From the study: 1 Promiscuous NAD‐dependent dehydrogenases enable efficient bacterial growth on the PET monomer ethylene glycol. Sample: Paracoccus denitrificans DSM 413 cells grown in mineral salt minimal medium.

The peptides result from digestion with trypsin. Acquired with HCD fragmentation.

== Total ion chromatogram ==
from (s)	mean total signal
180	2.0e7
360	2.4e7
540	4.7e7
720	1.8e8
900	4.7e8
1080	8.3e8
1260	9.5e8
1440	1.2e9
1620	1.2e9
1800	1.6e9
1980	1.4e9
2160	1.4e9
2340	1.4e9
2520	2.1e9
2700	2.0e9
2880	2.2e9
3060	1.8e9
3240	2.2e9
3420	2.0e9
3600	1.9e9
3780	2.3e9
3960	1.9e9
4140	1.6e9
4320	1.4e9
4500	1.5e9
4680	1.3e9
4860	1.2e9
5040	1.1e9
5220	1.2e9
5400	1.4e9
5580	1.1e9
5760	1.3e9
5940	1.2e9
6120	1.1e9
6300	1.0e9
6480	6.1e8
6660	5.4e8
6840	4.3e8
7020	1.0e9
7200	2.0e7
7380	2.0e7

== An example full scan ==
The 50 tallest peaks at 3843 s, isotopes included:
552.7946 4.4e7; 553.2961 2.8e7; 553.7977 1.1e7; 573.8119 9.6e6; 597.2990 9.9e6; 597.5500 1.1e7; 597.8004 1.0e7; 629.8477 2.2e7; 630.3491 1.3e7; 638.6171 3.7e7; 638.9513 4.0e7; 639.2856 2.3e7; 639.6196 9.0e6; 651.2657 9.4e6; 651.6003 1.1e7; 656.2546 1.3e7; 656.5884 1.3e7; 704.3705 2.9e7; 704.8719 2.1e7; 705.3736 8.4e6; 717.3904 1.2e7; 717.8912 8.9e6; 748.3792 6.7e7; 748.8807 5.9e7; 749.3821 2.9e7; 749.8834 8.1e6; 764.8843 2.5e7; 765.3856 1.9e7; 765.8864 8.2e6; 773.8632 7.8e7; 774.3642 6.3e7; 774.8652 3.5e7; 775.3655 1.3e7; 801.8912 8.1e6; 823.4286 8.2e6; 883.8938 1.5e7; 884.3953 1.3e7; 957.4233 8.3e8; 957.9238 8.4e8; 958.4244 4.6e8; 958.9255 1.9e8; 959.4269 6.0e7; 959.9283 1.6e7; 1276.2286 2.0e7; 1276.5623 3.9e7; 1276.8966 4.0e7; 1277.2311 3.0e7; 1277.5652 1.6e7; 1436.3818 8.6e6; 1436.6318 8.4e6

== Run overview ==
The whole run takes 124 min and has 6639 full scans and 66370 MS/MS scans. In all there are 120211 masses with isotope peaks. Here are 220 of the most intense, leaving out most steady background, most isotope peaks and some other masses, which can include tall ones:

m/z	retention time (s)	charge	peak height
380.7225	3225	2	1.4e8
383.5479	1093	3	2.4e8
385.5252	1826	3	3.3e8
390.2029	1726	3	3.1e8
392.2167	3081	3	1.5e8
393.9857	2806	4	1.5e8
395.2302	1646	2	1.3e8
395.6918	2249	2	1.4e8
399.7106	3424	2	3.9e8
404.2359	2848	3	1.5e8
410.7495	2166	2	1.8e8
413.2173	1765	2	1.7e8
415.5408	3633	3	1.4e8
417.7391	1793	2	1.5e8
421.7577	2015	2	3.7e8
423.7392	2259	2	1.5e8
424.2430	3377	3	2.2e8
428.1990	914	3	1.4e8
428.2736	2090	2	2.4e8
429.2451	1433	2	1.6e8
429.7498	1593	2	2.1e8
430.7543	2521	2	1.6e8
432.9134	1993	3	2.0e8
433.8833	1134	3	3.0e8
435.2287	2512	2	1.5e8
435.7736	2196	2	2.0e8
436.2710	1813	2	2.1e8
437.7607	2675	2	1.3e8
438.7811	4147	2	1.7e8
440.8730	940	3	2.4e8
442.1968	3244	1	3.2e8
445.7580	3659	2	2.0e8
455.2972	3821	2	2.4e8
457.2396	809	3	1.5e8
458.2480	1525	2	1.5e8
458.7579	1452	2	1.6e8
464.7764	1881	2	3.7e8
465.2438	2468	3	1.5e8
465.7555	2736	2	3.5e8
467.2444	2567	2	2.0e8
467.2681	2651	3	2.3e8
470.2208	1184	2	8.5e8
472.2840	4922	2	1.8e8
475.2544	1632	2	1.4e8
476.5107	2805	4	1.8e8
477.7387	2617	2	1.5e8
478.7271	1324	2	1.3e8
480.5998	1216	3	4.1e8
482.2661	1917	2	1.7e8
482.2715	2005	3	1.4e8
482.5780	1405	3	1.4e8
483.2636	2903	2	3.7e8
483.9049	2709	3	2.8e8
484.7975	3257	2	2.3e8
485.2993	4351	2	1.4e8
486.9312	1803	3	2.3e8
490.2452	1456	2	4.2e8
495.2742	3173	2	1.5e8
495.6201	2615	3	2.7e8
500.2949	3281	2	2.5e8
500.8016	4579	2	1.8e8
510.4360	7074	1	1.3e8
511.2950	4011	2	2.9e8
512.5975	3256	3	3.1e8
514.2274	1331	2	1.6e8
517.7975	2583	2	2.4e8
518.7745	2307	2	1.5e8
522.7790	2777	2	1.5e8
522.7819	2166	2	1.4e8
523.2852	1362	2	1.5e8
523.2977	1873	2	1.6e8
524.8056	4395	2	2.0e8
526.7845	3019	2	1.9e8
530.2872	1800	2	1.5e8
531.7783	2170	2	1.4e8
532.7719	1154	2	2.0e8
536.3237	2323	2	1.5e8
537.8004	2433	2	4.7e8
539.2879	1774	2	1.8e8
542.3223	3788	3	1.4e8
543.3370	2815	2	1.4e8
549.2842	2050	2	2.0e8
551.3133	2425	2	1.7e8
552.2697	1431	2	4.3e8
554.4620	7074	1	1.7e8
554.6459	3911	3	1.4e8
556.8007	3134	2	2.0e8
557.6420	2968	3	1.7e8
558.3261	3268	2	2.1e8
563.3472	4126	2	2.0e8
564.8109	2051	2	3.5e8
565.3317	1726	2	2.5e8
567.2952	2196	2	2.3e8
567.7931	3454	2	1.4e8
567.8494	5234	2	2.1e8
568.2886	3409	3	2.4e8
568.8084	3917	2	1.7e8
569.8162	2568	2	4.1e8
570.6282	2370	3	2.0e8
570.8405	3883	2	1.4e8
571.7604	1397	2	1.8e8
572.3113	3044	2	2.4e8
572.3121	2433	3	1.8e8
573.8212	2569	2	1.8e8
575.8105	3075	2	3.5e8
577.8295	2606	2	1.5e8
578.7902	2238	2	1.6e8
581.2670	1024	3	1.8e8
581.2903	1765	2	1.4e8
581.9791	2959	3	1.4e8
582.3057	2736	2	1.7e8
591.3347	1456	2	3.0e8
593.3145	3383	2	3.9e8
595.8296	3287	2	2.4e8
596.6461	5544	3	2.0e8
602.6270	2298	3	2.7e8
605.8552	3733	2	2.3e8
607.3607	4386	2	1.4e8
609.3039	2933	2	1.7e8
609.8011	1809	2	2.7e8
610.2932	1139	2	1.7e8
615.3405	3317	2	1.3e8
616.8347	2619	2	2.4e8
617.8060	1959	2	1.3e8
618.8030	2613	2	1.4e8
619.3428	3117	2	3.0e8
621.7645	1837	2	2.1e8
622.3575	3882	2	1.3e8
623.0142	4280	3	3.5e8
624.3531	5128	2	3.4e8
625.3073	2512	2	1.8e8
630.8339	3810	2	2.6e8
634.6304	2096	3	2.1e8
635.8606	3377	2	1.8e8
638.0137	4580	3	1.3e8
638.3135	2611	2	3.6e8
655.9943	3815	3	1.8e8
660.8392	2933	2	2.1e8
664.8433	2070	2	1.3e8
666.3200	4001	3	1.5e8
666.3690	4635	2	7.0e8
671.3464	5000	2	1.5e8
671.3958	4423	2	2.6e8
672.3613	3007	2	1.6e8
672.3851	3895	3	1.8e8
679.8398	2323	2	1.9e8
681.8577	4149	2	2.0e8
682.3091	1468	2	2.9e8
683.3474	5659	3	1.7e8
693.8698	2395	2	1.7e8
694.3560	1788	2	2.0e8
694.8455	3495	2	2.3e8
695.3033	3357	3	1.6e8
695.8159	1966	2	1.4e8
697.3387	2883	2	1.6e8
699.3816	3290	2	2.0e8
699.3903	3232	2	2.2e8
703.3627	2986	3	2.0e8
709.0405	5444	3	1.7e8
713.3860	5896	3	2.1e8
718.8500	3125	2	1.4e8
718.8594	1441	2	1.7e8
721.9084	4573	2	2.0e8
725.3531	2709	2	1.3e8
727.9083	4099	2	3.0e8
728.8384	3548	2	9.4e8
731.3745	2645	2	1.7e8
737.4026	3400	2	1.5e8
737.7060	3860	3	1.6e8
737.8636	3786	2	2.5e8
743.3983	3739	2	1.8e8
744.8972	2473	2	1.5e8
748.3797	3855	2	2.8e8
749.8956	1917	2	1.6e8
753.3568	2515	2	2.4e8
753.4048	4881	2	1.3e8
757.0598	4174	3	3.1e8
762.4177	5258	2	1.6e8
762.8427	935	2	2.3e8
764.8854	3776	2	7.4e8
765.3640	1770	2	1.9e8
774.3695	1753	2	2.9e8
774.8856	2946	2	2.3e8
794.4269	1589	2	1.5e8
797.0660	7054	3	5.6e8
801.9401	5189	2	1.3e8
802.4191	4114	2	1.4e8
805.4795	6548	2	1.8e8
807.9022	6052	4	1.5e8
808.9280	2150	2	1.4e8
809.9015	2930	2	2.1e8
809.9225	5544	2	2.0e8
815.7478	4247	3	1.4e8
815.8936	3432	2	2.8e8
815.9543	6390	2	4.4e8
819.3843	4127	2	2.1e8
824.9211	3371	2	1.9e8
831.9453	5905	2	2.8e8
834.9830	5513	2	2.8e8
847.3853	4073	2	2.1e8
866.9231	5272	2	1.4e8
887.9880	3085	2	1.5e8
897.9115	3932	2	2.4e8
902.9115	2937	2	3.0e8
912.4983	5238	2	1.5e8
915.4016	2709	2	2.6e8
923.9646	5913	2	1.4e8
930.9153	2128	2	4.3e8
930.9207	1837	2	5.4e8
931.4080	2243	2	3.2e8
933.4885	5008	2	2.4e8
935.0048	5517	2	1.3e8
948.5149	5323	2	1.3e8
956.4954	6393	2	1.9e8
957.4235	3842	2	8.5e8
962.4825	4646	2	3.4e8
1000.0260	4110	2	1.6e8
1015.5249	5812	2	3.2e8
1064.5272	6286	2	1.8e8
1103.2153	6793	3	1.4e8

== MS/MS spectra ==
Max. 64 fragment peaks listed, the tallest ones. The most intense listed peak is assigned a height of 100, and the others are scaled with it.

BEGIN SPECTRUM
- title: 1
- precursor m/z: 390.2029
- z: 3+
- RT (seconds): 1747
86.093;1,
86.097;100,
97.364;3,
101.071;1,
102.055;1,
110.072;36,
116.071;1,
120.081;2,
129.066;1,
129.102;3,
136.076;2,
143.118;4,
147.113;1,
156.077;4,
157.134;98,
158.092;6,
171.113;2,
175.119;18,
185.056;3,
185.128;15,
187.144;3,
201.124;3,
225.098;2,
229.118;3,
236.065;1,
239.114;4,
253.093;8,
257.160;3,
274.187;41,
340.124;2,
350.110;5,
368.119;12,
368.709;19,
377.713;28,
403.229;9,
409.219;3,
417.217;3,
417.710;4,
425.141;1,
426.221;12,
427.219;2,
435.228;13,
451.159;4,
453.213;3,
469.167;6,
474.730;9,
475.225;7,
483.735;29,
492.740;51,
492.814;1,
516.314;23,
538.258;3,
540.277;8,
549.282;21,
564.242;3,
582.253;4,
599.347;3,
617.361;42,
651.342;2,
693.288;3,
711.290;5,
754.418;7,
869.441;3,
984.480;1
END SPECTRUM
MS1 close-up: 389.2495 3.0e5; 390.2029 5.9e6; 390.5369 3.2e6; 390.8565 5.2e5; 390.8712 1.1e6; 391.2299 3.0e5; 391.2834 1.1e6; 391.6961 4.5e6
Best hit: ALDDHTLEVR
Probability correct: 99%
Protein: Extracellular solute-binding protein, family 5 (Pden_1328, A1B1N9)
Peak labels: 86.097 -> Imm-L/I | 102.055 -> Imm-E | 110.072 -> Imm-H | 157.134 -> a2 | 158.092 -> y1-NH3 | 175.119 -> y1 | 185.128 -> b2 | 201.124 -> LD-CO internal | 225.098 -> DH-CO internal | 229.118 -> LD internal | 239.114 -> HT internal | 253.093 -> DH internal | 257.160 -> y2-NH3 | 274.187 -> y2 | 368.119 -> DDH internal | 368.709 -> y6-H2O 2+ | 377.713 -> y6 2+ | 403.229 -> y3 | 426.221 -> y7-H2O 2+ | 435.228 -> y7 2+ | 469.167 -> DDHT internal | 483.735 -> y8-H2O 2+ | 492.740 -> y8 2+ | 516.314 -> y4 | 540.277 -> y9-H2O 2+ | 549.282 -> y9 2+ | 599.347 -> y5-H2O | 617.361 -> y5 | 754.418 -> y6 | 869.441 -> y7 | 984.480 -> y8

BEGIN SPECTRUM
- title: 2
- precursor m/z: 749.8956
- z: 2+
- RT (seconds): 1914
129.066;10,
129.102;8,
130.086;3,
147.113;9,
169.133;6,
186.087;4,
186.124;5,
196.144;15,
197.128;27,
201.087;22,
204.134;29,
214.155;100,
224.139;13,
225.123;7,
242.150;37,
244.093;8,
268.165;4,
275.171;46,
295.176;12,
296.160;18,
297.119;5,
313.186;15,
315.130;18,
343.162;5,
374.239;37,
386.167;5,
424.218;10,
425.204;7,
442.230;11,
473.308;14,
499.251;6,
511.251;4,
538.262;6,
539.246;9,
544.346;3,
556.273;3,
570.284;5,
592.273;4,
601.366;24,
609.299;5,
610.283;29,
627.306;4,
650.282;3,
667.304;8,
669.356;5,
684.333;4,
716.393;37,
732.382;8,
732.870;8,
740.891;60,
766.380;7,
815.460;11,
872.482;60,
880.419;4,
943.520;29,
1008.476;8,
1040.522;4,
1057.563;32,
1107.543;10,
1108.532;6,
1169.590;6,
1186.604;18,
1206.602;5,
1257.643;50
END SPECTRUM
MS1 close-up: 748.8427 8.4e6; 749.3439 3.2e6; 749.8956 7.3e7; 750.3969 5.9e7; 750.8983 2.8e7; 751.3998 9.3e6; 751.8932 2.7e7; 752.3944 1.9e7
Best hit: QIAENAGVDGAVVAGK
Probability correct: 99%
Protein: Chaperonin GroEL (groEL1, A1B877)
Peak labels: 129.066 -> AG internal | 129.102 -> y1-H2O | 130.086 -> y1-NH3 | 147.113 -> y1 | 186.087 -> NA internal | 186.124 -> y2-H2O | 201.087 -> AE internal | 204.134 -> y2 | 214.155 -> a2 | 224.139 -> b2-H2O | 225.123 -> b2-NH3 | 242.150 -> b2 | 244.093 -> EN internal | 275.171 -> y3 | 295.176 -> b3-H2O | 296.160 -> b3-NH3 | 297.119 -> AEN-H2O internal | 313.186 -> b3 | 315.130 -> AEN internal | 343.162 -> AGVD internal | 374.239 -> y4 | 386.167 -> AENA internal | 424.218 -> b4-H2O | 425.204 -> b4-NH3 | 442.230 -> b4 | 473.308 -> y5 | 538.262 -> b5-H2O | 539.246 -> b5-NH3 | 544.346 -> y6 | 556.273 -> b5 | 601.366 -> y7 | 609.299 -> b6-H2O | 610.283 -> b6-NH3 | 627.306 -> b6 | 667.304 -> b7-NH3 | 684.333 -> b7 | 716.393 -> y8 | 740.891 -> p-H2O 2+ | 815.460 -> y9 | 872.482 -> y10 | 880.419 -> b9-H2O | 943.520 -> y11 | 1008.476 -> b11-H2O | 1057.563 -> y12 | 1107.543 -> b12-H2O | 1108.532 -> b12-NH3 | 1186.604 -> y13 | 1206.602 -> b13-H2O | 1257.643 -> y14

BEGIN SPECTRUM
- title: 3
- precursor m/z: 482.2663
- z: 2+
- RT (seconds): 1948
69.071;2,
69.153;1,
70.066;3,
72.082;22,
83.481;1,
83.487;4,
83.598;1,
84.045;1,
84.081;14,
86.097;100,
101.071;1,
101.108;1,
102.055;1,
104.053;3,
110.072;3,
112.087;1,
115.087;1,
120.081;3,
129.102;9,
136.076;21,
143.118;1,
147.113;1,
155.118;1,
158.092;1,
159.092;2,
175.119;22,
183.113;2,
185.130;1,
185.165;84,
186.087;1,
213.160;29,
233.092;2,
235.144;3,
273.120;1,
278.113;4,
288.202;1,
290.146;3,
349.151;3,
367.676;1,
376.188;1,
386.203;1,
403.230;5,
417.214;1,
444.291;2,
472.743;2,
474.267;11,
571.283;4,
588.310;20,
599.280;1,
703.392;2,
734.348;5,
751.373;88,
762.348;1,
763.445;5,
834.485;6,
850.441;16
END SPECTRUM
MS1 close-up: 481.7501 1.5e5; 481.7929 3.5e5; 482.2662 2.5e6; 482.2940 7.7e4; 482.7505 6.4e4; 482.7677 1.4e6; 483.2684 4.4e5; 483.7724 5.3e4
Best hit: IVYNALDR
Probability correct: 99%
Protein: Small ribosomal subunit protein uS7 (rpsG, A1B022)
Peak labels: 72.082 -> Imm-V | 86.097 -> Imm-L/I | 112.087 -> Imm-R-NH3 | 136.076 -> Imm-Y | 158.092 -> y1-NH3 | 175.119 -> y1 | 185.130 -> AL internal | 185.165 -> a2 | 186.087 -> NA internal | 213.160 -> b2 | 273.120 -> y2-NH3 | 278.113 -> YN internal | 290.146 -> y2 | 349.151 -> YNA internal | 367.676 -> y6-NH3 2+ | 376.188 -> y6 2+ | 386.203 -> y3-NH3 | 403.230 -> y3 | 417.214 -> y7-NH3 2+ | 474.267 -> y4 | 571.283 -> y5-NH3 | 588.310 -> y5 | 734.348 -> y6-NH3 | 751.373 -> y6 | 850.441 -> y7

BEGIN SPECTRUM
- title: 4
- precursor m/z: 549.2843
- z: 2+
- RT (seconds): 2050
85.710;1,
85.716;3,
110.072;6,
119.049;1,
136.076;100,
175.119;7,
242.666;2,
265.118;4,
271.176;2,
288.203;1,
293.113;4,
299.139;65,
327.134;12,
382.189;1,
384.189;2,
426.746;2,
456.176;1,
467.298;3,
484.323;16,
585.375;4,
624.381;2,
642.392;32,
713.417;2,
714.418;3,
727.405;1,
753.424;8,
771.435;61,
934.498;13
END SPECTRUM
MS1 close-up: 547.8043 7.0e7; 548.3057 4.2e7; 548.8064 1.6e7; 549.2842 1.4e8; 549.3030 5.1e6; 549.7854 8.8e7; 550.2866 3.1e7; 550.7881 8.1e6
Best hit: YYEGTPVIR
Probability correct: 99%
Protein: Small ribosomal subunit protein uS8 (rpsH, A1B041)
Peak labels: 136.076 -> Imm-Y | 175.119 -> y1 | 242.666 -> y4 2+ | 265.118 -> YE-CO internal | 271.176 -> y2-NH3 | 288.203 -> y2 | 293.113 -> YE internal | 299.139 -> a2 | 327.134 -> b2 | 456.176 -> b3 | 467.298 -> y4-NH3 | 484.323 -> y4 | 585.375 -> y5 | 624.381 -> y6-H2O | 642.392 -> y6 | 753.424 -> y7-H2O | 771.435 -> y7 | 934.498 -> y8

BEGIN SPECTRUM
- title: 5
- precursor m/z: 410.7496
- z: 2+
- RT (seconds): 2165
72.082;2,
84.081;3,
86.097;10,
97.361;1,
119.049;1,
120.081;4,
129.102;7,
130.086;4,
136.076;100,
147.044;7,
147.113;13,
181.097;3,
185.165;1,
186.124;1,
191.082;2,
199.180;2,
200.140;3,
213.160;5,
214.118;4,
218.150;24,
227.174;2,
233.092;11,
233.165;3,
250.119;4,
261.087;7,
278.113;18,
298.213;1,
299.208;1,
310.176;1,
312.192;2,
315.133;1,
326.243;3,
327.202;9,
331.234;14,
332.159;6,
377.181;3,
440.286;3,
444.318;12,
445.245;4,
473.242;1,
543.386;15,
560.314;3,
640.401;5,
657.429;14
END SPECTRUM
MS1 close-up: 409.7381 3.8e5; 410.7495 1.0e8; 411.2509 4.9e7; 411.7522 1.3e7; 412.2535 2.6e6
Best hit: YNVLIAK
Probability correct: 99%
Protein: Small ribosomal subunit protein uS15 (rpsO, A1B5Q0)
Peak labels: 72.082 -> Imm-V | 84.081 -> Imm-K-NH3 | 86.097 -> Imm-L/I | 129.102 -> y1-H2O | 130.086 -> y1-NH3 | 136.076 -> Imm-Y | 147.113 -> y1 | 185.165 -> VL-CO internal | 186.124 -> NV-CO internal | 199.180 -> LI-CO internal | 200.140 -> y2-H2O | 213.160 -> VL internal | 214.118 -> NV internal | 218.150 -> y2 | 227.174 -> LI internal | 250.119 -> a2 | 261.087 -> b2-NH3 | 278.113 -> b2 | 298.213 -> LIA internal | 326.243 -> VLI internal | 327.202 -> NVL internal | 331.234 -> y3 | 377.181 -> b3 | 440.286 -> NVLI internal | 444.318 -> y4 | 473.242 -> b4-NH3 | 543.386 -> y5 | 640.401 -> y6-NH3 | 657.429 -> y6

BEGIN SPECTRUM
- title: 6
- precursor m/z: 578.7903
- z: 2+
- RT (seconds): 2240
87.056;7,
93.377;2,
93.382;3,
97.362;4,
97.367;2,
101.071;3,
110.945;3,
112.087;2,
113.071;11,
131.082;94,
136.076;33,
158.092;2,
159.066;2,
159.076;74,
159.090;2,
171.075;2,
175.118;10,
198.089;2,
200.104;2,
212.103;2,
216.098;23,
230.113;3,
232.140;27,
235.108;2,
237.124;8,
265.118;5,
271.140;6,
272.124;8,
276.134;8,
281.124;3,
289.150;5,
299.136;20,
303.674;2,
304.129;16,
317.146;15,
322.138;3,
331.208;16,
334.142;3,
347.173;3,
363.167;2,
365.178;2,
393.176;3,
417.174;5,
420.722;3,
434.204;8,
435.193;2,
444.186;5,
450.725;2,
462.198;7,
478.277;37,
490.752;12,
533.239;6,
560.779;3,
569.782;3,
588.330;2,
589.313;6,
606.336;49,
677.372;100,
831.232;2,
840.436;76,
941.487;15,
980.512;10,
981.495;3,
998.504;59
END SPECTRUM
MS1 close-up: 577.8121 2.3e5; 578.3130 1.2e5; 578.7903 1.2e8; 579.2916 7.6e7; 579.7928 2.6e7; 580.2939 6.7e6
Best hit: SAGTYAQFVGR
Probability correct: 99%
Protein: Large ribosomal subunit protein uL2 (rplB, A1B030)
Peak labels: 101.071 -> Imm-Q | 112.087 -> Imm-R-NH3 | 131.082 -> a2 | 136.076 -> Imm-Y | 158.092 -> y1-NH3 | 159.076 -> b2 | 175.118 -> y1 | 198.089 -> b3-H2O | 200.104 -> AQ internal | 212.103 -> AGT-H2O internal | 216.098 -> b3 | 230.113 -> AGT internal | 232.140 -> y2 | 235.108 -> YA internal | 237.124 -> TY-CO internal | 265.118 -> TY internal | 276.134 -> QF internal | 289.150 -> a4 | 299.136 -> b4-H2O | 303.674 -> y5 2+ | 304.129 -> GTY-H2O internal | 317.146 -> b4 | 322.138 -> GTY internal | 331.208 -> y3 | 347.173 -> AQF internal | 363.167 -> YAQ internal | 393.176 -> AGTY internal | 420.722 -> y7 2+ | 462.198 -> b5-H2O | 478.277 -> y4 | 490.752 -> y9-H2O 2+ | 533.239 -> b6-H2O | 569.782 -> p-H2O 2+ | 589.313 -> y5-NH3 | 606.336 -> y5 | 677.372 -> y6 | 840.436 -> y7 | 941.487 -> y8 | 998.504 -> y9

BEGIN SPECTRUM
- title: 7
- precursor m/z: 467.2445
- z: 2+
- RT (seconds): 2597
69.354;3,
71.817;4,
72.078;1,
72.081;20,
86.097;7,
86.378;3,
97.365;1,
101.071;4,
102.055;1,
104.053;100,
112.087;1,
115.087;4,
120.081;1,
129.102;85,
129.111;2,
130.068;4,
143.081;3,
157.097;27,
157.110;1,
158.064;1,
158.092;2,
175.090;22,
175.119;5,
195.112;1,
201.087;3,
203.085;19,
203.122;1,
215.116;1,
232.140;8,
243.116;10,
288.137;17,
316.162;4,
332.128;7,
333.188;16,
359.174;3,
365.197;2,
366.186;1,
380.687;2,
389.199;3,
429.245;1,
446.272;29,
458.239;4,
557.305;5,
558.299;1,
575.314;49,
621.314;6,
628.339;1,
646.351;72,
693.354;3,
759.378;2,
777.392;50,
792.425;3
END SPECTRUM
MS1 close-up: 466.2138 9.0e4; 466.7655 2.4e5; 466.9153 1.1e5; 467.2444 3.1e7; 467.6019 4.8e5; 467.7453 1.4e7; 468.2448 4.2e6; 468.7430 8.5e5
Best hit: GVMAELTGR
Probability correct: 99%
Protein: Pyruvate dehydrogenase E1 component subunit alpha (pdhA, A1B8W4)
Peak labels: 72.081 -> Imm-V | 86.097 -> Imm-L/I | 102.055 -> Imm-E | 104.053 -> Imm-M | 112.087 -> Imm-R-NH3 | 129.102 -> a2 | 157.097 -> b2 | 157.110 -> y1-H2O | 158.092 -> y1-NH3 | 175.090 -> MA-CO internal | 175.119 -> y1 | 201.087 -> AE internal | 203.085 -> MA internal | 215.116 -> y2-NH3 | 232.140 -> y2 | 288.137 -> b3 | 316.162 -> y3-NH3 | 332.128 -> MAE internal | 333.188 -> y3 | 359.174 -> b4 | 380.687 -> y7-NH3 2+ | 389.199 -> y7 2+ | 429.245 -> y4-NH3 | 446.272 -> y4 | 458.239 -> p-H2O 2+ | 557.305 -> y5-H2O | 575.314 -> y5 | 628.339 -> y6-H2O | 646.351 -> y6 | 777.392 -> y7

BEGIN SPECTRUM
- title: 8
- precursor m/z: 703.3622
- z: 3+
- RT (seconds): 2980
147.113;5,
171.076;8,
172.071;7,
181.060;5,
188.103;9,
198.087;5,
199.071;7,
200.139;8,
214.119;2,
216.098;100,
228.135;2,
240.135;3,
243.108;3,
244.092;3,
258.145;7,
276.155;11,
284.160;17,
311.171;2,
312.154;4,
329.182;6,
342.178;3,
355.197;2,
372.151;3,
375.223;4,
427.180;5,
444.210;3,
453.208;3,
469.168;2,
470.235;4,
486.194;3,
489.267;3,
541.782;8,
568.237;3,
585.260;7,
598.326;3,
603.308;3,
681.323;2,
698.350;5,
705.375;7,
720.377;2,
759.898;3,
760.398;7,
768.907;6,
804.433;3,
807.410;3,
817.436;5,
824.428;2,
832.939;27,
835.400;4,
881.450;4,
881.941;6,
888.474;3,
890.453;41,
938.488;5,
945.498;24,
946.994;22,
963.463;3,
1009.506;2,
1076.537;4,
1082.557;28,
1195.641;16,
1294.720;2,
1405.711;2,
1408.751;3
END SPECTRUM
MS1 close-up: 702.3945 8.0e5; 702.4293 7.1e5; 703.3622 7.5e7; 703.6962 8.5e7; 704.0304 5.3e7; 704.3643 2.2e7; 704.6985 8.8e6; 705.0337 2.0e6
Best hit: TNIDGAQNVIHGAITNNVEK
Probability correct: 99%
Protein: Polysaccharide biosynthesis protein CapD (Pden_0093, A1AY66)
Peak labels: 147.113 -> y1 | 188.103 -> a2 | 198.087 -> b2-H2O | 199.071 -> b2-NH3 | 200.139 -> NI-CO internal | 214.119 -> NV internal | 216.098 -> b2 | 228.135 -> NI internal | 243.108 -> QN internal | 244.092 -> DGA internal | 258.145 -> y2-H2O | 276.155 -> y2 | 311.171 -> b3-H2O | 312.154 -> b3-NH3 | 329.182 -> b3 | 342.178 -> QNV internal | 372.151 -> DGAQ internal | 375.223 -> y3 | 427.180 -> b4-NH3 | 444.210 -> b4 | 489.267 -> y4 | 541.782 -> y10 2+ | 598.326 -> y11 2+ | 603.308 -> y5 | 759.898 -> y14-H2O 2+ | 760.398 -> y14-NH3 2+ | 768.907 -> y14 2+ | 804.433 -> y15 2+ | 817.436 -> y7 | 824.428 -> y16-NH3 2+ | 832.939 -> y16 2+ | 881.450 -> y17-H2O 2+ | 881.941 -> y17-NH3 2+ | 888.474 -> y8 | 890.453 -> y17 2+ | 938.488 -> y18-NH3 2+ | 945.498 -> y9 | 946.994 -> y18 2+ | 1082.557 -> y10 | 1195.641 -> y11 | 1294.720 -> y12 | 1408.751 -> y13

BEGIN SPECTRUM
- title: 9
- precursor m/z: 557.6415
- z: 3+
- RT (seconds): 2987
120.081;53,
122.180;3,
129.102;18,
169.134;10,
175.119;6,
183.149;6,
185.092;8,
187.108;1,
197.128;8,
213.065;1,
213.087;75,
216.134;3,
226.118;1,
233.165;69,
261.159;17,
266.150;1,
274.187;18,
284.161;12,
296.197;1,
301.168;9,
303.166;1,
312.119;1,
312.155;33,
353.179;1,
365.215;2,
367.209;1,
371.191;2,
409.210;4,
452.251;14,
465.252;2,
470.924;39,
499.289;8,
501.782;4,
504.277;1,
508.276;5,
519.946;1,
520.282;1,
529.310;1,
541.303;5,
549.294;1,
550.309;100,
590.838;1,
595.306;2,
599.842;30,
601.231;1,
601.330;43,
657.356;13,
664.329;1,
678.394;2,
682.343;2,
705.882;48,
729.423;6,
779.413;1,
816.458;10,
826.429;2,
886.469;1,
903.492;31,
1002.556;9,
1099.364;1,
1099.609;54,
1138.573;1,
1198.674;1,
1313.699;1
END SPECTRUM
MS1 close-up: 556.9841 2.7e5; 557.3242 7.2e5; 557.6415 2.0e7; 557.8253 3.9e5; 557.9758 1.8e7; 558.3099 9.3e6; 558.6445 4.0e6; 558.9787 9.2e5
Best hit: IFPDVPVSSKPTEVR
Probability correct: 99%
Protein: Large ribosomal subunit protein uL16 (rplP, A1B034)
Peak labels: 120.081 -> Imm-F | 169.134 -> VP-CO internal | 175.119 -> y1 | 185.092 -> PD-CO internal | 187.108 -> VS internal | 197.128 -> VP internal | 213.087 -> PD internal | 216.134 -> SK internal | 233.165 -> a2 | 261.159 -> b2 | 266.150 -> PVS-H2O internal | 274.187 -> y2 | 284.161 -> PVS internal | 296.197 -> VPV internal | 301.168 -> y5 2+ | 303.166 -> SSK internal | 312.155 -> PDV internal | 365.215 -> y6 2+ | 371.191 -> PVSS internal | 409.210 -> PDVP internal | 452.251 -> y8 2+ | 470.924 -> y13 3+ | 499.289 -> PVSSK internal | 501.782 -> y9 2+ | 504.277 -> y4 | 508.276 -> PDVPV internal | 519.946 -> y14 3+ | 520.282 -> y14 3+ iso1 | 541.303 -> y10-H2O 2+ | 550.309 -> y10 2+ | 590.838 -> y11-H2O 2+ | 595.306 -> PDVPVS internal | 599.842 -> y11 2+ | 601.330 -> y5 | 657.356 -> y12 2+ | 705.882 -> y13 2+ | 729.423 -> y6 | 779.413 -> y14 2+ | 816.458 -> y7 | 886.469 -> y8-NH3 | 903.492 -> y8 | 1002.556 -> y9 | 1099.609 -> y10 | 1198.674 -> y11 | 1313.699 -> y12

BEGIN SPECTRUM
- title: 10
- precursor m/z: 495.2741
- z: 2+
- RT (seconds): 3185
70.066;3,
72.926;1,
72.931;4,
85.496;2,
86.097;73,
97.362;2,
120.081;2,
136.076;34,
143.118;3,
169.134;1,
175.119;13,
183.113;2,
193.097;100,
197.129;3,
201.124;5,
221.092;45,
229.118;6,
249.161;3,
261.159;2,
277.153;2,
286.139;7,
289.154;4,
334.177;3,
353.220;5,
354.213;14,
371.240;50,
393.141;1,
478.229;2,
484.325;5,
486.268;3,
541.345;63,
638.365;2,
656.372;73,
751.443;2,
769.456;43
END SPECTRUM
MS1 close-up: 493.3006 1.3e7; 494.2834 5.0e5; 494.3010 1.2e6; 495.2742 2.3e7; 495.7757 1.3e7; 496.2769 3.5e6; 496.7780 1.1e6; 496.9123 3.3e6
Best hit: GYLDGIPVR
Probability correct: 99%
Protein: ATP synthase subunit alpha (atpA, A1B8N8)
Peak labels: 70.066 -> Imm-P | 86.097 -> Imm-L/I | 136.076 -> Imm-Y | 169.134 -> PV-CO internal | 175.119 -> y1 | 193.097 -> a2 | 197.129 -> PV internal | 201.124 -> LD-CO internal | 221.092 -> b2 | 229.118 -> LD internal | 249.161 -> YL-CO internal | 277.153 -> YL internal | 286.139 -> LDG internal | 334.177 -> b3 | 354.213 -> y3-NH3 | 371.240 -> y3 | 484.325 -> y4 | 486.268 -> p-H2O 2+ | 541.345 -> y5 | 638.365 -> y6-H2O | 656.372 -> y6 | 751.443 -> y7-H2O | 769.456 -> y7

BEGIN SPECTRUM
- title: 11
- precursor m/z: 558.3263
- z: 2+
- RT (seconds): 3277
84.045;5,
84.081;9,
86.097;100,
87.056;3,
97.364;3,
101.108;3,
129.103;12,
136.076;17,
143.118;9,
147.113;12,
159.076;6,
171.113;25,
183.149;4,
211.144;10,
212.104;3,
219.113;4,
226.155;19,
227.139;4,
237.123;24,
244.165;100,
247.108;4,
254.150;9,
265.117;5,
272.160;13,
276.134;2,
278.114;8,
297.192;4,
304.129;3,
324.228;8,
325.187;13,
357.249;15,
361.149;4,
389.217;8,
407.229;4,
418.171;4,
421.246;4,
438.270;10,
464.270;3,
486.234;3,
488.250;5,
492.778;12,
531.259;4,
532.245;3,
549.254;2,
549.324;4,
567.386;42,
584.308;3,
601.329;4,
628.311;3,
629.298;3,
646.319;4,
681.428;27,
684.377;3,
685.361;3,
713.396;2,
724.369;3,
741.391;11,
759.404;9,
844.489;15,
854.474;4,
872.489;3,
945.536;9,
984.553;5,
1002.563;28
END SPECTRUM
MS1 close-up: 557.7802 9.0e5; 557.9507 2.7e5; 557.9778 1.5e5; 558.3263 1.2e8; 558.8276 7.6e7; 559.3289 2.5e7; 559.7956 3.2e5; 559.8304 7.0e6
Best hit: LGTYNPLLPK
Probability correct: 99%
Protein: Small ribosomal subunit protein bS16 (rpsP, A1B8V3)
Peak labels: 84.081 -> Imm-K-NH3 | 86.097 -> Imm-L/I | 87.056 -> Imm-N | 101.108 -> Imm-K | 129.103 -> y1-H2O | 136.076 -> Imm-Y | 143.118 -> a2 | 147.113 -> y1 | 159.076 -> GT internal | 171.113 -> b2 | 183.149 -> PL-CO internal | 211.144 -> PL internal | 212.104 -> NP internal | 226.155 -> y2-H2O | 227.139 -> y2-NH3 | 237.123 -> TY-CO internal | 244.165 -> y2 | 247.108 -> TY-H2O internal | 254.150 -> b3-H2O | 265.117 -> TY internal | 272.160 -> b3 | 278.114 -> YN internal | 324.228 -> PLL internal | 325.187 -> NPL internal | 357.249 -> y3 | 438.270 -> NPLL internal | 464.270 -> y8-H2O 2+ | 488.250 -> YNPL internal | 492.778 -> y9-H2O 2+ | 531.259 -> b5-H2O | 532.245 -> b5-NH3 | 549.324 -> p-H2O 2+ | 567.386 -> y5 | 628.311 -> b6-H2O | 629.298 -> b6-NH3 | 646.319 -> b6 | 681.428 -> y6 | 741.391 -> b7-H2O | 759.404 -> b7 | 844.489 -> y7 | 854.474 -> b8-H2O | 872.489 -> b8 | 945.536 -> y8 | 984.553 -> y9-H2O | 1002.563 -> y9

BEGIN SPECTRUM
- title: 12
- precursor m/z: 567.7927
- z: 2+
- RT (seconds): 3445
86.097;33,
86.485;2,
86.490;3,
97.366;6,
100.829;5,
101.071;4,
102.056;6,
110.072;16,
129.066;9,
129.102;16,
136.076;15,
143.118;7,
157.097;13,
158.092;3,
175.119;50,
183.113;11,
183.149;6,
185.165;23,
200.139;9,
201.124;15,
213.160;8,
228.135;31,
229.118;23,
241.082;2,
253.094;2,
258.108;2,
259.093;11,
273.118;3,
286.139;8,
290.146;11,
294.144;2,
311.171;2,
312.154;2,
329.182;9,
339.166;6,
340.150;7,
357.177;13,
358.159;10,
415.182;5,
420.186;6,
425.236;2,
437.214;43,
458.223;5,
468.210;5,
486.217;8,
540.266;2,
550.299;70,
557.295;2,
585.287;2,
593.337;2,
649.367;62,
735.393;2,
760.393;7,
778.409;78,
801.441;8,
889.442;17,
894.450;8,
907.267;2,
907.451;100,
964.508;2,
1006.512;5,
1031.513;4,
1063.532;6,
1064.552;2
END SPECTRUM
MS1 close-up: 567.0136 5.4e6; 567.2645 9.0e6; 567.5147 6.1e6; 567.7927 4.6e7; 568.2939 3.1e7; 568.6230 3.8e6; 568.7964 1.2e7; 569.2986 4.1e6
Best hit: AGVEEVIFDR
Probability correct: 99%
Protein: Large ribosomal subunit protein uL18 (rplR, A1B043)
Peak labels: 86.097 -> Imm-L/I | 101.071 -> a2 | 102.056 -> Imm-E | 129.066 -> b2 | 129.102 -> GV-CO internal | 157.097 -> GV internal | 158.092 -> y1-NH3 | 175.119 -> y1 | 185.165 -> VI-CO internal | 200.139 -> a3 | 201.124 -> VE-CO internal | 213.160 -> VI internal | 228.135 -> b3 | 229.118 -> VE internal | 241.082 -> EE-H2O internal | 259.093 -> EE internal | 273.118 -> y2-NH3 | 286.139 -> GVE internal | 290.146 -> y2 | 329.182 -> a4 | 339.166 -> b4-H2O | 340.150 -> VEE-H2O internal | 357.177 -> b4 | 358.159 -> VEE internal | 415.182 -> GVEE internal | 420.186 -> y3-NH3 | 437.214 -> y3 | 458.223 -> a5 | 468.210 -> b5-H2O | 486.217 -> b5 | 550.299 -> y4 | 557.295 -> a6 | 585.287 -> b6 | 649.367 -> y5 | 760.393 -> y6-H2O | 778.409 -> y6 | 889.442 -> y7-H2O | 907.451 -> y7 | 1006.512 -> y8 | 1063.532 -> y9

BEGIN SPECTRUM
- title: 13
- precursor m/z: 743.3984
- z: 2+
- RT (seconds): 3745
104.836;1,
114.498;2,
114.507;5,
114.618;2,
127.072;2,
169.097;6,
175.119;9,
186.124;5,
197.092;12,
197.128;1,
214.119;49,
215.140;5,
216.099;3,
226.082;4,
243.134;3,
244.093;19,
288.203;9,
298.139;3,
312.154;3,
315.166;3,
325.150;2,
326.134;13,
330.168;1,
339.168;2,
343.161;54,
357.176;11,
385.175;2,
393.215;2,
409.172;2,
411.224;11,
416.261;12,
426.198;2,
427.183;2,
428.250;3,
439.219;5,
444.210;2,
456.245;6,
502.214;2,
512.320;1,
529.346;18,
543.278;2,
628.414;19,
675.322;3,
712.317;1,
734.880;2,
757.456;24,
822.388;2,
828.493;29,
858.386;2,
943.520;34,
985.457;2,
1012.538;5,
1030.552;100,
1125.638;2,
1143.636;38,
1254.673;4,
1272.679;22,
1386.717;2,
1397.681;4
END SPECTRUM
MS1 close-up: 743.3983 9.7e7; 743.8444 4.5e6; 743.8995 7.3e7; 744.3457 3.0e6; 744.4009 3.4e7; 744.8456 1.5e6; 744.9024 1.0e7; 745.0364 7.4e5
Best hit: VNELSDAEVLQIR
Probability correct: 99%
Protein: Small ribosomal subunit protein uS13 (rpsM, A1B050)
Peak labels: 175.119 -> y1 | 186.124 -> a2 | 197.092 -> b2-NH3 | 214.119 -> b2 | 215.140 -> EL-CO internal | 216.099 -> NE-CO internal | 226.082 -> NE-H2O internal | 243.134 -> EL internal | 244.093 -> NE internal | 288.203 -> y2 | 312.154 -> ELS-H2O internal | 315.166 -> a3 | 325.150 -> b3-H2O | 326.134 -> b3-NH3 | 330.168 -> ELS internal | 339.168 -> NEL-H2O internal | 343.161 -> b3 | 357.176 -> NEL internal | 416.261 -> y3 | 428.250 -> a4 | 439.219 -> b4-NH3 | 444.210 -> NELS internal | 456.245 -> b4 | 512.320 -> y4-NH3 | 529.346 -> y4 | 543.278 -> b5 | 628.414 -> y5 | 712.317 -> b7-NH3 | 734.880 -> p-NH3 2+ | 757.456 -> y6 | 828.493 -> y7 | 858.386 -> b8 | 943.520 -> y8 | 1012.538 -> y9-H2O | 1030.552 -> y9 | 1143.636 -> y10 | 1254.673 -> y11-H2O | 1272.679 -> y11 | 1386.717 -> y12

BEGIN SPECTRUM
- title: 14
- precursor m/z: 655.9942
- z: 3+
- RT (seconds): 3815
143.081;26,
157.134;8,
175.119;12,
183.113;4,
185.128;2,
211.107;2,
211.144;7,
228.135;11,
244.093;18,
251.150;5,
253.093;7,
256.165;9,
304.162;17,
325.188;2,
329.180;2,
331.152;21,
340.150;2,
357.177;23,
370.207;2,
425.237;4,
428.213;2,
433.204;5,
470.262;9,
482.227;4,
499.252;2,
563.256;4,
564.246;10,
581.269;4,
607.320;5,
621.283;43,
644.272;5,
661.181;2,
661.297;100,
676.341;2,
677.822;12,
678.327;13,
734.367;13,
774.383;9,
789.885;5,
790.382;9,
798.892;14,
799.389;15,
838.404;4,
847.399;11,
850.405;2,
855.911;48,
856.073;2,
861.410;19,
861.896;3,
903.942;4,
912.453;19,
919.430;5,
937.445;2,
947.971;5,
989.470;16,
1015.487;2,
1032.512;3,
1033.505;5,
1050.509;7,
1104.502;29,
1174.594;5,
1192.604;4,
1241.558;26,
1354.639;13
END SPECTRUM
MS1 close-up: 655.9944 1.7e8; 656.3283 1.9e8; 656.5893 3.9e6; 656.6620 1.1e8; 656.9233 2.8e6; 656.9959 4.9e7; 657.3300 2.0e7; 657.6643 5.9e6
Best hit: AALNEIIHDQSLPMEER
Probability correct: 99%
Protein: Small ribosomal subunit protein uS14 (rpsN, A1B040)
Peak labels: 143.081 -> b2 | 157.134 -> AL-CO internal | 175.119 -> y1 | 185.128 -> AL internal | 211.144 -> LP internal | 228.135 -> LN internal | 244.093 -> NE internal | 251.150 -> IH internal | 253.093 -> HD internal | 256.165 -> b3 | 304.162 -> y2 | 329.180 -> QSL internal | 331.152 -> y5 2+ | 357.177 -> LNE internal | 370.207 -> b4 | 428.213 -> ALNE internal | 433.204 -> y3 | 470.262 -> LNEI internal | 482.227 -> b5-NH3 | 499.252 -> b5 | 564.246 -> y4 | 621.283 -> y10 2+ | 644.272 -> y5-NH3 | 661.297 -> y5 | 677.822 -> y11 2+ | 678.327 -> y11 2+ iso1 | 734.367 -> y12 2+ | 774.383 -> y6 | 789.885 -> y13-H2O 2+ | 790.382 -> y13-NH3 2+ | 798.892 -> y13 2+ | 799.389 -> y13 2+ iso1 | 847.399 -> y14-NH3 2+ | 855.911 -> y14 2+ | 861.410 -> y7 | 903.942 -> y15-NH3 2+ | 912.453 -> y15 2+ | 947.971 -> y16 2+ | 989.470 -> y8 | 1104.502 -> y9 | 1174.594 -> b11-H2O | 1192.604 -> b11 | 1241.558 -> y10 | 1354.639 -> y11

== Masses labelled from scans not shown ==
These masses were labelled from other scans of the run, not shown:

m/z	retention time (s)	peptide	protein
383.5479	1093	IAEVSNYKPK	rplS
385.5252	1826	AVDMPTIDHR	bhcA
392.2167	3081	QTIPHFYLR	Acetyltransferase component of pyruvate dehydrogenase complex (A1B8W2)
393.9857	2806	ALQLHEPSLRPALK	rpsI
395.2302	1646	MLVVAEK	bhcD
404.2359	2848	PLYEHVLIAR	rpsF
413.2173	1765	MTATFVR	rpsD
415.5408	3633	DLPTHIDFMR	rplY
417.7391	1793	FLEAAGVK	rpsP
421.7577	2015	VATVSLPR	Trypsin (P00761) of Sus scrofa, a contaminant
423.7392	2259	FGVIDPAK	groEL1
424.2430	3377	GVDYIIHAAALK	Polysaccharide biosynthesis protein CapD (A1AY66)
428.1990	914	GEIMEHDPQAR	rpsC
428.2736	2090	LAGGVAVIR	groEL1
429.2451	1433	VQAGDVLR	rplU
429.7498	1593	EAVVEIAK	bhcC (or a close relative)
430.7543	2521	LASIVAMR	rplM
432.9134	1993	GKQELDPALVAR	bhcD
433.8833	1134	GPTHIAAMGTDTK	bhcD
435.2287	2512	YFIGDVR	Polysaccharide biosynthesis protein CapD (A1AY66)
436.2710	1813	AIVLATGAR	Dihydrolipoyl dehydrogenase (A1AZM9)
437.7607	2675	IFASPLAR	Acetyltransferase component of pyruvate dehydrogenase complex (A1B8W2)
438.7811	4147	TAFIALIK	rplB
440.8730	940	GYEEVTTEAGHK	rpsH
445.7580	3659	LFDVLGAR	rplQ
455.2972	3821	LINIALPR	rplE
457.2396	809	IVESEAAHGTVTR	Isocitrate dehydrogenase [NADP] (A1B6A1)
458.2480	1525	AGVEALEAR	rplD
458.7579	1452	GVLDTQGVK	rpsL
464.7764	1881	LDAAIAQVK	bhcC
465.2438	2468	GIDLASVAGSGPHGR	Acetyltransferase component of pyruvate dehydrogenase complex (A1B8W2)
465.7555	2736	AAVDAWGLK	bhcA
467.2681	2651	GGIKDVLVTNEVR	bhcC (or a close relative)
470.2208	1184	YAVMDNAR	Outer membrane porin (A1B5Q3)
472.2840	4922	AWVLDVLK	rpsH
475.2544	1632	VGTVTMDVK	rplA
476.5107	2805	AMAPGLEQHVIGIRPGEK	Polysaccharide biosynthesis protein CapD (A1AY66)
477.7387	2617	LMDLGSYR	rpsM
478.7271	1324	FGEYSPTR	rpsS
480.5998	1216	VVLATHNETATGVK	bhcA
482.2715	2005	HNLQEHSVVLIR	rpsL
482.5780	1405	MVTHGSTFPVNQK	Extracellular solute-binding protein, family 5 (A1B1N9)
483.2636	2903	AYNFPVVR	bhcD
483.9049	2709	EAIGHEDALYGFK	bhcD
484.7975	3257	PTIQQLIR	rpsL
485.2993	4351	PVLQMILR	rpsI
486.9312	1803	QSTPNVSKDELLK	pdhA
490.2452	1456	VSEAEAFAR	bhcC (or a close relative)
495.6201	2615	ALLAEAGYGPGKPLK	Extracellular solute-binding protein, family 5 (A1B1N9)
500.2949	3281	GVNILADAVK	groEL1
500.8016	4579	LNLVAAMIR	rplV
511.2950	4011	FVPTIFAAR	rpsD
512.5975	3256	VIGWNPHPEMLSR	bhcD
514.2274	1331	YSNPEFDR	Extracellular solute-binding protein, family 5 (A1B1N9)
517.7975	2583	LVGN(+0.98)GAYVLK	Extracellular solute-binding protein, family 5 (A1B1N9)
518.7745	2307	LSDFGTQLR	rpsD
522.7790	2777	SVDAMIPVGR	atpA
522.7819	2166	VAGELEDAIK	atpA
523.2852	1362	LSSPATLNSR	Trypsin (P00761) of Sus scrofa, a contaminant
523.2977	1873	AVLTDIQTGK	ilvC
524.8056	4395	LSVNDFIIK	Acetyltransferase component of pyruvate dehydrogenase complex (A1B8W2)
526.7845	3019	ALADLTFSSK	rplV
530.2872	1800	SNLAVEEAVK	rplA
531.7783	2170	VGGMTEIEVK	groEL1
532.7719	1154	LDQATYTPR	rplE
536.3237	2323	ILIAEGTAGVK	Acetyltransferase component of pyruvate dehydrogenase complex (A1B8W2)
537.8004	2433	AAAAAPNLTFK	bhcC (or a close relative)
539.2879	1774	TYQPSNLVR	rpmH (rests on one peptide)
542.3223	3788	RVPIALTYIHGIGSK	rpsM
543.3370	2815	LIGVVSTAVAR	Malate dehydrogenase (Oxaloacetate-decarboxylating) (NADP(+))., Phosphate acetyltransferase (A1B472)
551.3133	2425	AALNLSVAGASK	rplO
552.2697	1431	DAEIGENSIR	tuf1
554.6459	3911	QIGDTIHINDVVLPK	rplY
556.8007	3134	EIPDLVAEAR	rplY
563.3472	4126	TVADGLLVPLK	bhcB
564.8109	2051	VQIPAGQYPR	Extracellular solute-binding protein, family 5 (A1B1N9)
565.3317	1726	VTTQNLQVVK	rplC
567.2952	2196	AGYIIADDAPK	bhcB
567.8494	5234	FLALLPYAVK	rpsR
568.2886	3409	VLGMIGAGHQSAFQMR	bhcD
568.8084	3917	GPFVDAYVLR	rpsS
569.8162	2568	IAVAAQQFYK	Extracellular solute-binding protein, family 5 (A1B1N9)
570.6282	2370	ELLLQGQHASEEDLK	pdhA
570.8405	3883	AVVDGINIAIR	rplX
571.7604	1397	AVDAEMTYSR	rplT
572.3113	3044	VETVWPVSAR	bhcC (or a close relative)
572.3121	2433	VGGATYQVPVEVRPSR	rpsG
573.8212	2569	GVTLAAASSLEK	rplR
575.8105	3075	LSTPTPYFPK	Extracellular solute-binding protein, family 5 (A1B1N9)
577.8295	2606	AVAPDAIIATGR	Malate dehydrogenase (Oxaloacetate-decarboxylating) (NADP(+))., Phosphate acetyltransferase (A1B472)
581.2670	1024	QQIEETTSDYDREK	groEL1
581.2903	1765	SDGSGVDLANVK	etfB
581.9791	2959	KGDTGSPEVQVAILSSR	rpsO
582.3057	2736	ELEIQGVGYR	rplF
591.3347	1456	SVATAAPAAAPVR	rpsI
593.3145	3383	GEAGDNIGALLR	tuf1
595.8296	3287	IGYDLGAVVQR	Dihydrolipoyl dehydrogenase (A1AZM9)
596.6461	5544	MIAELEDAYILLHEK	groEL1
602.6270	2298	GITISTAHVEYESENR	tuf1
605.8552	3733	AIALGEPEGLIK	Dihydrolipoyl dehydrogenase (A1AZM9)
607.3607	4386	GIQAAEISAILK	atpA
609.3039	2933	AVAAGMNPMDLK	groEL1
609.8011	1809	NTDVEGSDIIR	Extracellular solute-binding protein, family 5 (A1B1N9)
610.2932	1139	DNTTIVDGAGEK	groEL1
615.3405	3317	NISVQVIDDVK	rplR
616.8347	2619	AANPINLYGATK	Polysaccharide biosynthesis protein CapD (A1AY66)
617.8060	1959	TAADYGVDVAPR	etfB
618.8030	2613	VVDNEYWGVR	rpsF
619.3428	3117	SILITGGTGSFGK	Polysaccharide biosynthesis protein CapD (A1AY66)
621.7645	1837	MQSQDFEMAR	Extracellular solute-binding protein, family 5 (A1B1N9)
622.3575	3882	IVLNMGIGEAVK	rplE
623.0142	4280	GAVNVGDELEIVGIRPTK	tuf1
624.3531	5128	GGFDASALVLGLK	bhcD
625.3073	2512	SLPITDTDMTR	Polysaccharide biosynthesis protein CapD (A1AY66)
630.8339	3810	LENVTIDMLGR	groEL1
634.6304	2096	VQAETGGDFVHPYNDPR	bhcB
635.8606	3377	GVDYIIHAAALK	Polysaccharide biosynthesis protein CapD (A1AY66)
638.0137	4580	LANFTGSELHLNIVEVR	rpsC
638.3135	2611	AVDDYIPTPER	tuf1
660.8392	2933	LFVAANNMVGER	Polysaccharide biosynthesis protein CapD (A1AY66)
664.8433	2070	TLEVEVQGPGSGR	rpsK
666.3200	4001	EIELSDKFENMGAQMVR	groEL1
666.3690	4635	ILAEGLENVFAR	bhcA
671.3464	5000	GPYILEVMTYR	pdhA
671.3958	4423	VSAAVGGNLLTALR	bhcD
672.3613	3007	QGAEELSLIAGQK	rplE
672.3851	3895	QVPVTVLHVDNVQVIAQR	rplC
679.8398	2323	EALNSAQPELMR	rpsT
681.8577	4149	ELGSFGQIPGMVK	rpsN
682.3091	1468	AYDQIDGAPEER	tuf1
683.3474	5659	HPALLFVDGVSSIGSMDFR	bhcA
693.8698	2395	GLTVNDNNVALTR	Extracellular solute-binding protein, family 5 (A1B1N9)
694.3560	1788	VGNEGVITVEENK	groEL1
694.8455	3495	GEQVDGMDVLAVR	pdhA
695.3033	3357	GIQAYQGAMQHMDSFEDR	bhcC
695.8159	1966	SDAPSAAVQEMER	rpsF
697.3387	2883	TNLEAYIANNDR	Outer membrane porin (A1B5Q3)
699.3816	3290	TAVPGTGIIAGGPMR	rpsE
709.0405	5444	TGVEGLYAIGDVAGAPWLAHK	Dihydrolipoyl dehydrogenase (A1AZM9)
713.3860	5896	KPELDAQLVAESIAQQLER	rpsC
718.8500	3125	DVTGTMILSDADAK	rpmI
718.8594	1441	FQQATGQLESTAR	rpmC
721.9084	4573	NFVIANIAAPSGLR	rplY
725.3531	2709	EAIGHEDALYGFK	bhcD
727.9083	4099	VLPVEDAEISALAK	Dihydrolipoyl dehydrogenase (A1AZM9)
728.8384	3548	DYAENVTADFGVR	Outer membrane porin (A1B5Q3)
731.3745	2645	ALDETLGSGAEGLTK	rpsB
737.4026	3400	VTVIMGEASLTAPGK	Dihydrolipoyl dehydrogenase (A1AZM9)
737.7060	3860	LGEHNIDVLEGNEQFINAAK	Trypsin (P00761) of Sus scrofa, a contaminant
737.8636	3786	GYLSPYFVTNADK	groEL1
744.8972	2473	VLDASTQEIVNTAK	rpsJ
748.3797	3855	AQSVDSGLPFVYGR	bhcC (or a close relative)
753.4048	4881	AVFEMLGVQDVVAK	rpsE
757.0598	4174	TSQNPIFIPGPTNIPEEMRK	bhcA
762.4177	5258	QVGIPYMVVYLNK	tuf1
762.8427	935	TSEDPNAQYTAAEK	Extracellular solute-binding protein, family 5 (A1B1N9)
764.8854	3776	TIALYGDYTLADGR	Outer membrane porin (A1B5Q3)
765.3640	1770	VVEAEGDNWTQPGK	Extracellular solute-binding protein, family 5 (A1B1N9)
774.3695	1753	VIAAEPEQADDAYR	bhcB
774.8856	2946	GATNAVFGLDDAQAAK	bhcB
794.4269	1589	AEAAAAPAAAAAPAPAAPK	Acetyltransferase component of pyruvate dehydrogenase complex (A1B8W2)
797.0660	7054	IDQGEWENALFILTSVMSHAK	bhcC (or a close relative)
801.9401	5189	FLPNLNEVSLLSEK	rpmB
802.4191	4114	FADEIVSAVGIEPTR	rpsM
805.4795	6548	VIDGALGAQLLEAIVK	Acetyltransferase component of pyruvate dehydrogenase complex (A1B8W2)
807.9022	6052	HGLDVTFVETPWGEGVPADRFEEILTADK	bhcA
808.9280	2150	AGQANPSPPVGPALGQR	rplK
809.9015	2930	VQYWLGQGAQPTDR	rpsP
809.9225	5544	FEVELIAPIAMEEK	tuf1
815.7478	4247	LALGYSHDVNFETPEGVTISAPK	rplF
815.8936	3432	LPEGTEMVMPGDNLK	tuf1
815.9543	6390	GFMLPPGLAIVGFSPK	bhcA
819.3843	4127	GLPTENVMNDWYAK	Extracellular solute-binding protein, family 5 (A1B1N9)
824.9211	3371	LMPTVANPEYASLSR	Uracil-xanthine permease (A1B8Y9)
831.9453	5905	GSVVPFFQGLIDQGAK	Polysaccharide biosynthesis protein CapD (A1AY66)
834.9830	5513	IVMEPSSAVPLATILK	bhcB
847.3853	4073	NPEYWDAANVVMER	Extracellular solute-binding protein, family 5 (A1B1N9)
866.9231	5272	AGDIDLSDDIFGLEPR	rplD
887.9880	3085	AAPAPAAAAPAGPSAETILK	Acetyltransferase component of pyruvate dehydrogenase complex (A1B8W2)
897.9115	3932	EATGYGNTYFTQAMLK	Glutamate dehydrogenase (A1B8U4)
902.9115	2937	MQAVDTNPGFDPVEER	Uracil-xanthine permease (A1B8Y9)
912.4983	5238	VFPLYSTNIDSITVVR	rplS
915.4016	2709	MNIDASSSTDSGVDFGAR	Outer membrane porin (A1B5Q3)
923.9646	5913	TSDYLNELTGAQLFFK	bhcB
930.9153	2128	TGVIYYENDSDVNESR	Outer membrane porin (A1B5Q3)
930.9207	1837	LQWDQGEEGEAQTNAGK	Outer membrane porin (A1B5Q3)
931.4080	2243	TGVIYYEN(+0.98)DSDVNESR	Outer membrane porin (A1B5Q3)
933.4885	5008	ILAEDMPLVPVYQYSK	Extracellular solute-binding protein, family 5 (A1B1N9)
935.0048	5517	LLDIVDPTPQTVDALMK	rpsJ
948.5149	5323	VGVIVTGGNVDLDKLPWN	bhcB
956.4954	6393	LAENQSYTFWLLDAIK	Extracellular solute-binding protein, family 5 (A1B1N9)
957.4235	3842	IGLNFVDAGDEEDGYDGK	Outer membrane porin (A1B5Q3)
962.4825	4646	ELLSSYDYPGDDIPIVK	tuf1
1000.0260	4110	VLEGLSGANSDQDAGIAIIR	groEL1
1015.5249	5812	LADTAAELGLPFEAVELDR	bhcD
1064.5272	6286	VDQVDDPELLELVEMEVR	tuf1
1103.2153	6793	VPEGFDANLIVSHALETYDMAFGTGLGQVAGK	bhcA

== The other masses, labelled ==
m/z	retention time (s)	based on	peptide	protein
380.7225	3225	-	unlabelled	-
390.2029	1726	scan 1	ALDDHTLEVR	Extracellular solute-binding protein, family 5 (A1B1N9)
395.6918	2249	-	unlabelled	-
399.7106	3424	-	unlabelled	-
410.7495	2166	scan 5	YNVLIAK	rpsO
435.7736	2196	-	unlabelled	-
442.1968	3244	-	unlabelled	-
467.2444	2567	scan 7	GVMAELTGR	pdhA
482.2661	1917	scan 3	IVYNALDR	rpsG
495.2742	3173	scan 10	GYLDGIPVR	atpA
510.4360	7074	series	probably a PEG-type polymer or detergent, one of a series with steps of C2H4O	-
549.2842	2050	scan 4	YYEGTPVIR	rpsH
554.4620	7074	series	probably a PEG-type polymer or detergent, one of a series with steps of C2H4O	-
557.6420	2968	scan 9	IFPDVPVSSKPTEVR	rplP
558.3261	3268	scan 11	LGTYNPLLPK	rpsP
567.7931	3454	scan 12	AGVEEVIFDR	rplR
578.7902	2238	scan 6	SAGTYAQFVGR	rplB
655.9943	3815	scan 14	AALNEIIHDQSLPMEER	rpsN
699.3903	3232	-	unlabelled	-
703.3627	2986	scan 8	TNIDGAQNVIHGAITNNVEK	Polysaccharide biosynthesis protein CapD (A1AY66)
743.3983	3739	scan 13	VNELSDAEVLQIR	rpsM
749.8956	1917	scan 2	QIAENAGVDGAVVAGK	groEL1
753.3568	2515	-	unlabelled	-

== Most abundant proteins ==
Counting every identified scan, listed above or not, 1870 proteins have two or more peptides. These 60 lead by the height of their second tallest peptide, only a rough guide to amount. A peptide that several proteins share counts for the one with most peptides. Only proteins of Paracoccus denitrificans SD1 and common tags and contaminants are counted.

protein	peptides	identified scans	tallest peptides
Outer membrane porin (Pden_2763, A1B5Q3)	44	1107	9.4e8 8.5e8 8.5e8
3-hydroxy-D-aspartate aldolase (bhcC, A1B8Z1)	37	274	5.6e8 4.7e8 4.2e8
L-aspartate--glyoxylate aminotransferase (bhcA, A1B8Z3)	37	560	7.0e8 4.4e8 4.1e8
Elongation factor Tu (tuf1, A1B002)	38	420	5.0e8 4.3e8 3.9e8
Extracellular solute-binding protein, family 5 (Pden_1328, A1B1N9)	55	477	4.1e8 3.5e8 3.5e8
Iminosuccinate reductase (bhcD, A1B8Z0)	31	342	3.7e8 3.4e8 3.2e8
Polysaccharide biosynthesis protein CapD (Pden_0093, A1AY66)	31	233	3.0e8 2.8e8 2.4e8
beta-hydroxyaspartate dehydratase (bhcB, A1B8Z2)	29	197	2.9e8 2.8e8 2.3e8
Chaperonin GroEL (groEL1, A1B877)	47	554	2.6e8 2.5e8 2.5e8
Dihydrolipoyl dehydrogenase (Pden_0611, A1AZM9)	21	179	3.0e8 2.4e8 2.3e8
Pyruvate dehydrogenase E1 component subunit alpha (pdhA, A1B8W4)	26	218	2.3e8 2.3e8 2.0e8
Small ribosomal subunit protein bS16 (rpsP, A1B8V3)	9	66	2.1e8 2.1e8 1.5e8
Large ribosomal subunit protein bL25 (rplY, A1B9E9)	15	122	2.0e8 2.0e8 1.4e8
Large ribosomal subunit protein uL5 (rplE, A1B039)	16	85	2.4e8 2.0e8 1.6e8
Small ribosomal subunit protein uS8 (rpsH, A1B041)	12	71	2.4e8 2.0e8 1.8e8
Uracil-xanthine permease (Pden_3917, A1B8Y9)	13	57	3.0e8 1.9e8 3.9e7
Acetyltransferase component of pyruvate dehydrogenase complex (Pden_3890, A1B8W2)	24	171	2.0e8 1.8e8 1.5e8
Large ribosomal subunit protein uL3 (rplC, A1B027)	9	102	2.5e8 1.8e8 8.8e7
Large ribosomal subunit protein uL22 (rplV, A1B032)	6	38	1.9e8 1.8e8 8.0e7
Small ribosomal subunit protein uS14 (rpsN, A1B040)	4	37	2.0e8 1.8e8 1.7e7
Small ribosomal subunit protein uS4 (rpsD, A1BA23)	23	117	2.9e8 1.7e8 1.5e8
Small ribosomal subunit protein uS7 (rpsG, A1B022)	13	77	1.8e8 1.7e8 1.3e8
Small ribosomal subunit protein bS20 (rpsT, A1BAN4)	3	31	1.9e8 1.7e8 1.2e7
Large ribosomal subunit protein uL2 (rplB, A1B030)	24	116	1.7e8 1.6e8 1.2e8
Small ribosomal subunit protein uS12 (rpsL, A1B021)	6	52	2.3e8 1.6e8 1.4e8
Trypsin (P00761, Sus scrofa), a common contaminant	6	41	3.7e8 1.6e8 1.5e8
ATP synthase subunit alpha (atpA, A1B8N8)	45	249	1.7e8 1.5e8 1.5e8
Small ribosomal subunit protein uS13 (rpsM, A1B050)	12	101	1.8e8 1.5e8 1.4e8
Large ribosomal subunit protein bL19 (rplS, A1B8V6)	11	88	2.4e8 1.5e8 1.1e8
Small ribosomal subunit protein uS9 (rpsI, A1B6B0)	9	55	3.0e8 1.5e8 1.4e8
Malate dehydrogenase (Oxaloacetate-decarboxylating) (NADP(+))., Phosphate acetyltransferase (Pden_2224, A1B472)	52	266	1.5e8 1.4e8 1.0e8
Small ribosomal subunit protein uS3 (rpsC, A1B033)	17	131	2.1e8 1.4e8 1.3e8
Large ribosomal subunit protein uL4 (rplD, A1B028)	13	123	1.5e8 1.4e8 1.2e8
Large ribosomal subunit protein uL1 (rplA, A1B012)	10	96	1.5e8 1.4e8 1.2e8
Large ribosomal subunit protein uL6 (rplF, A1B042)	11	88	1.7e8 1.4e8 4.8e7
Small ribosomal subunit protein bS6 (rpsF, A1B0F8)	8	81	1.5e8 1.4e8 1.4e8
Small ribosomal subunit protein uS15 (rpsO, A1B5Q0)	6	33	1.8e8 1.4e8 8.1e7
Large ribosomal subunit protein uL18 (rplR, A1B043)	6	29	1.8e8 1.4e8 1.3e8
Small ribosomal subunit protein uS5 (rpsE, A1B044)	12	104	2.0e8 1.3e8 1.2e8
Electron transfer flavoprotein subunit beta (etfB, P38975)	15	99	1.4e8 1.3e8 1.1e8
Large ribosomal subunit protein bL17 (rplQ, A1B053)	9	66	2.0e8 1.3e8 6.8e7
Small ribosomal subunit protein uS19 (rpsS, A1B031)	6	52	1.7e8 1.3e8 1.0e8
Small ribosomal subunit protein uS10 (rpsJ, A1B026)	6	42	1.5e8 1.3e8 8.4e7
30S ribosomal protein S1 (Pden_3786, A1B8K8)	33	240	1.3e8 1.2e8 9.3e7
Isocitrate dehydrogenase [NADP] (Pden_2961, A1B6A1)	35	159	1.5e8 1.2e8 8.3e7
fructose-bisphosphate aldolase (Pden_1920, A1B3C0)	20	112	1.2e8 1.2e8 1.1e8
Large ribosomal subunit protein uL15 (rplO, A1B047)	14	60	1.7e8 1.2e8 1.0e8
Large ribosomal subunit protein uL11 (rplK, A1B011)	7	57	1.4e8 1.2e8 5.2e7
Large ribosomal subunit protein uL16 (rplP, A1B034)	6	53	1.7e8 1.2e8 1.1e8
Succinate--CoA ligase [ADP-forming] subunit beta (sucC, A1AZH7)	26	144	1.1e8 1.1e8 1.1e8
Pyruvate dehydrogenase E1 component subunit beta (Pden_3891, A1B8W3)	21	136	1.1e8 1.1e8 8.5e7
Malate dehydrogenase (mdh, A1AZH9)	22	121	1.1e8 1.1e8 8.9e7
Large ribosomal subunit protein uL14 (rplN, A1B037)	11	79	1.2e8 1.1e8 5.0e7
Large ribosomal subunit protein uL23 (rplW, A1B029)	4	43	1.2e8 1.1e8 1.1e8
Large ribosomal subunit protein bL21 (rplU, A1B9H5)	9	21	1.6e8 1.1e8 9.2e7
Large ribosomal subunit protein bL28 (rpmB, A1B4S6)	3	18	1.3e8 1.1e8 8.1e6
TonB-dependent receptor (Pden_1368, A1B1S5)	35	278	1.1e8 1.0e8 1.0e8
Small ribosomal subunit protein uS2 (rpsB, A1B8E9)	18	107	1.7e8 1.0e8 1.0e8
Elongation factor G (fusA, A1B023)	59	275	1.6e8 9.9e7 8.2e7
Large ribosomal subunit protein uL13 (rplM, A1B6A9)	15	95	1.6e8 9.9e7 8.7e7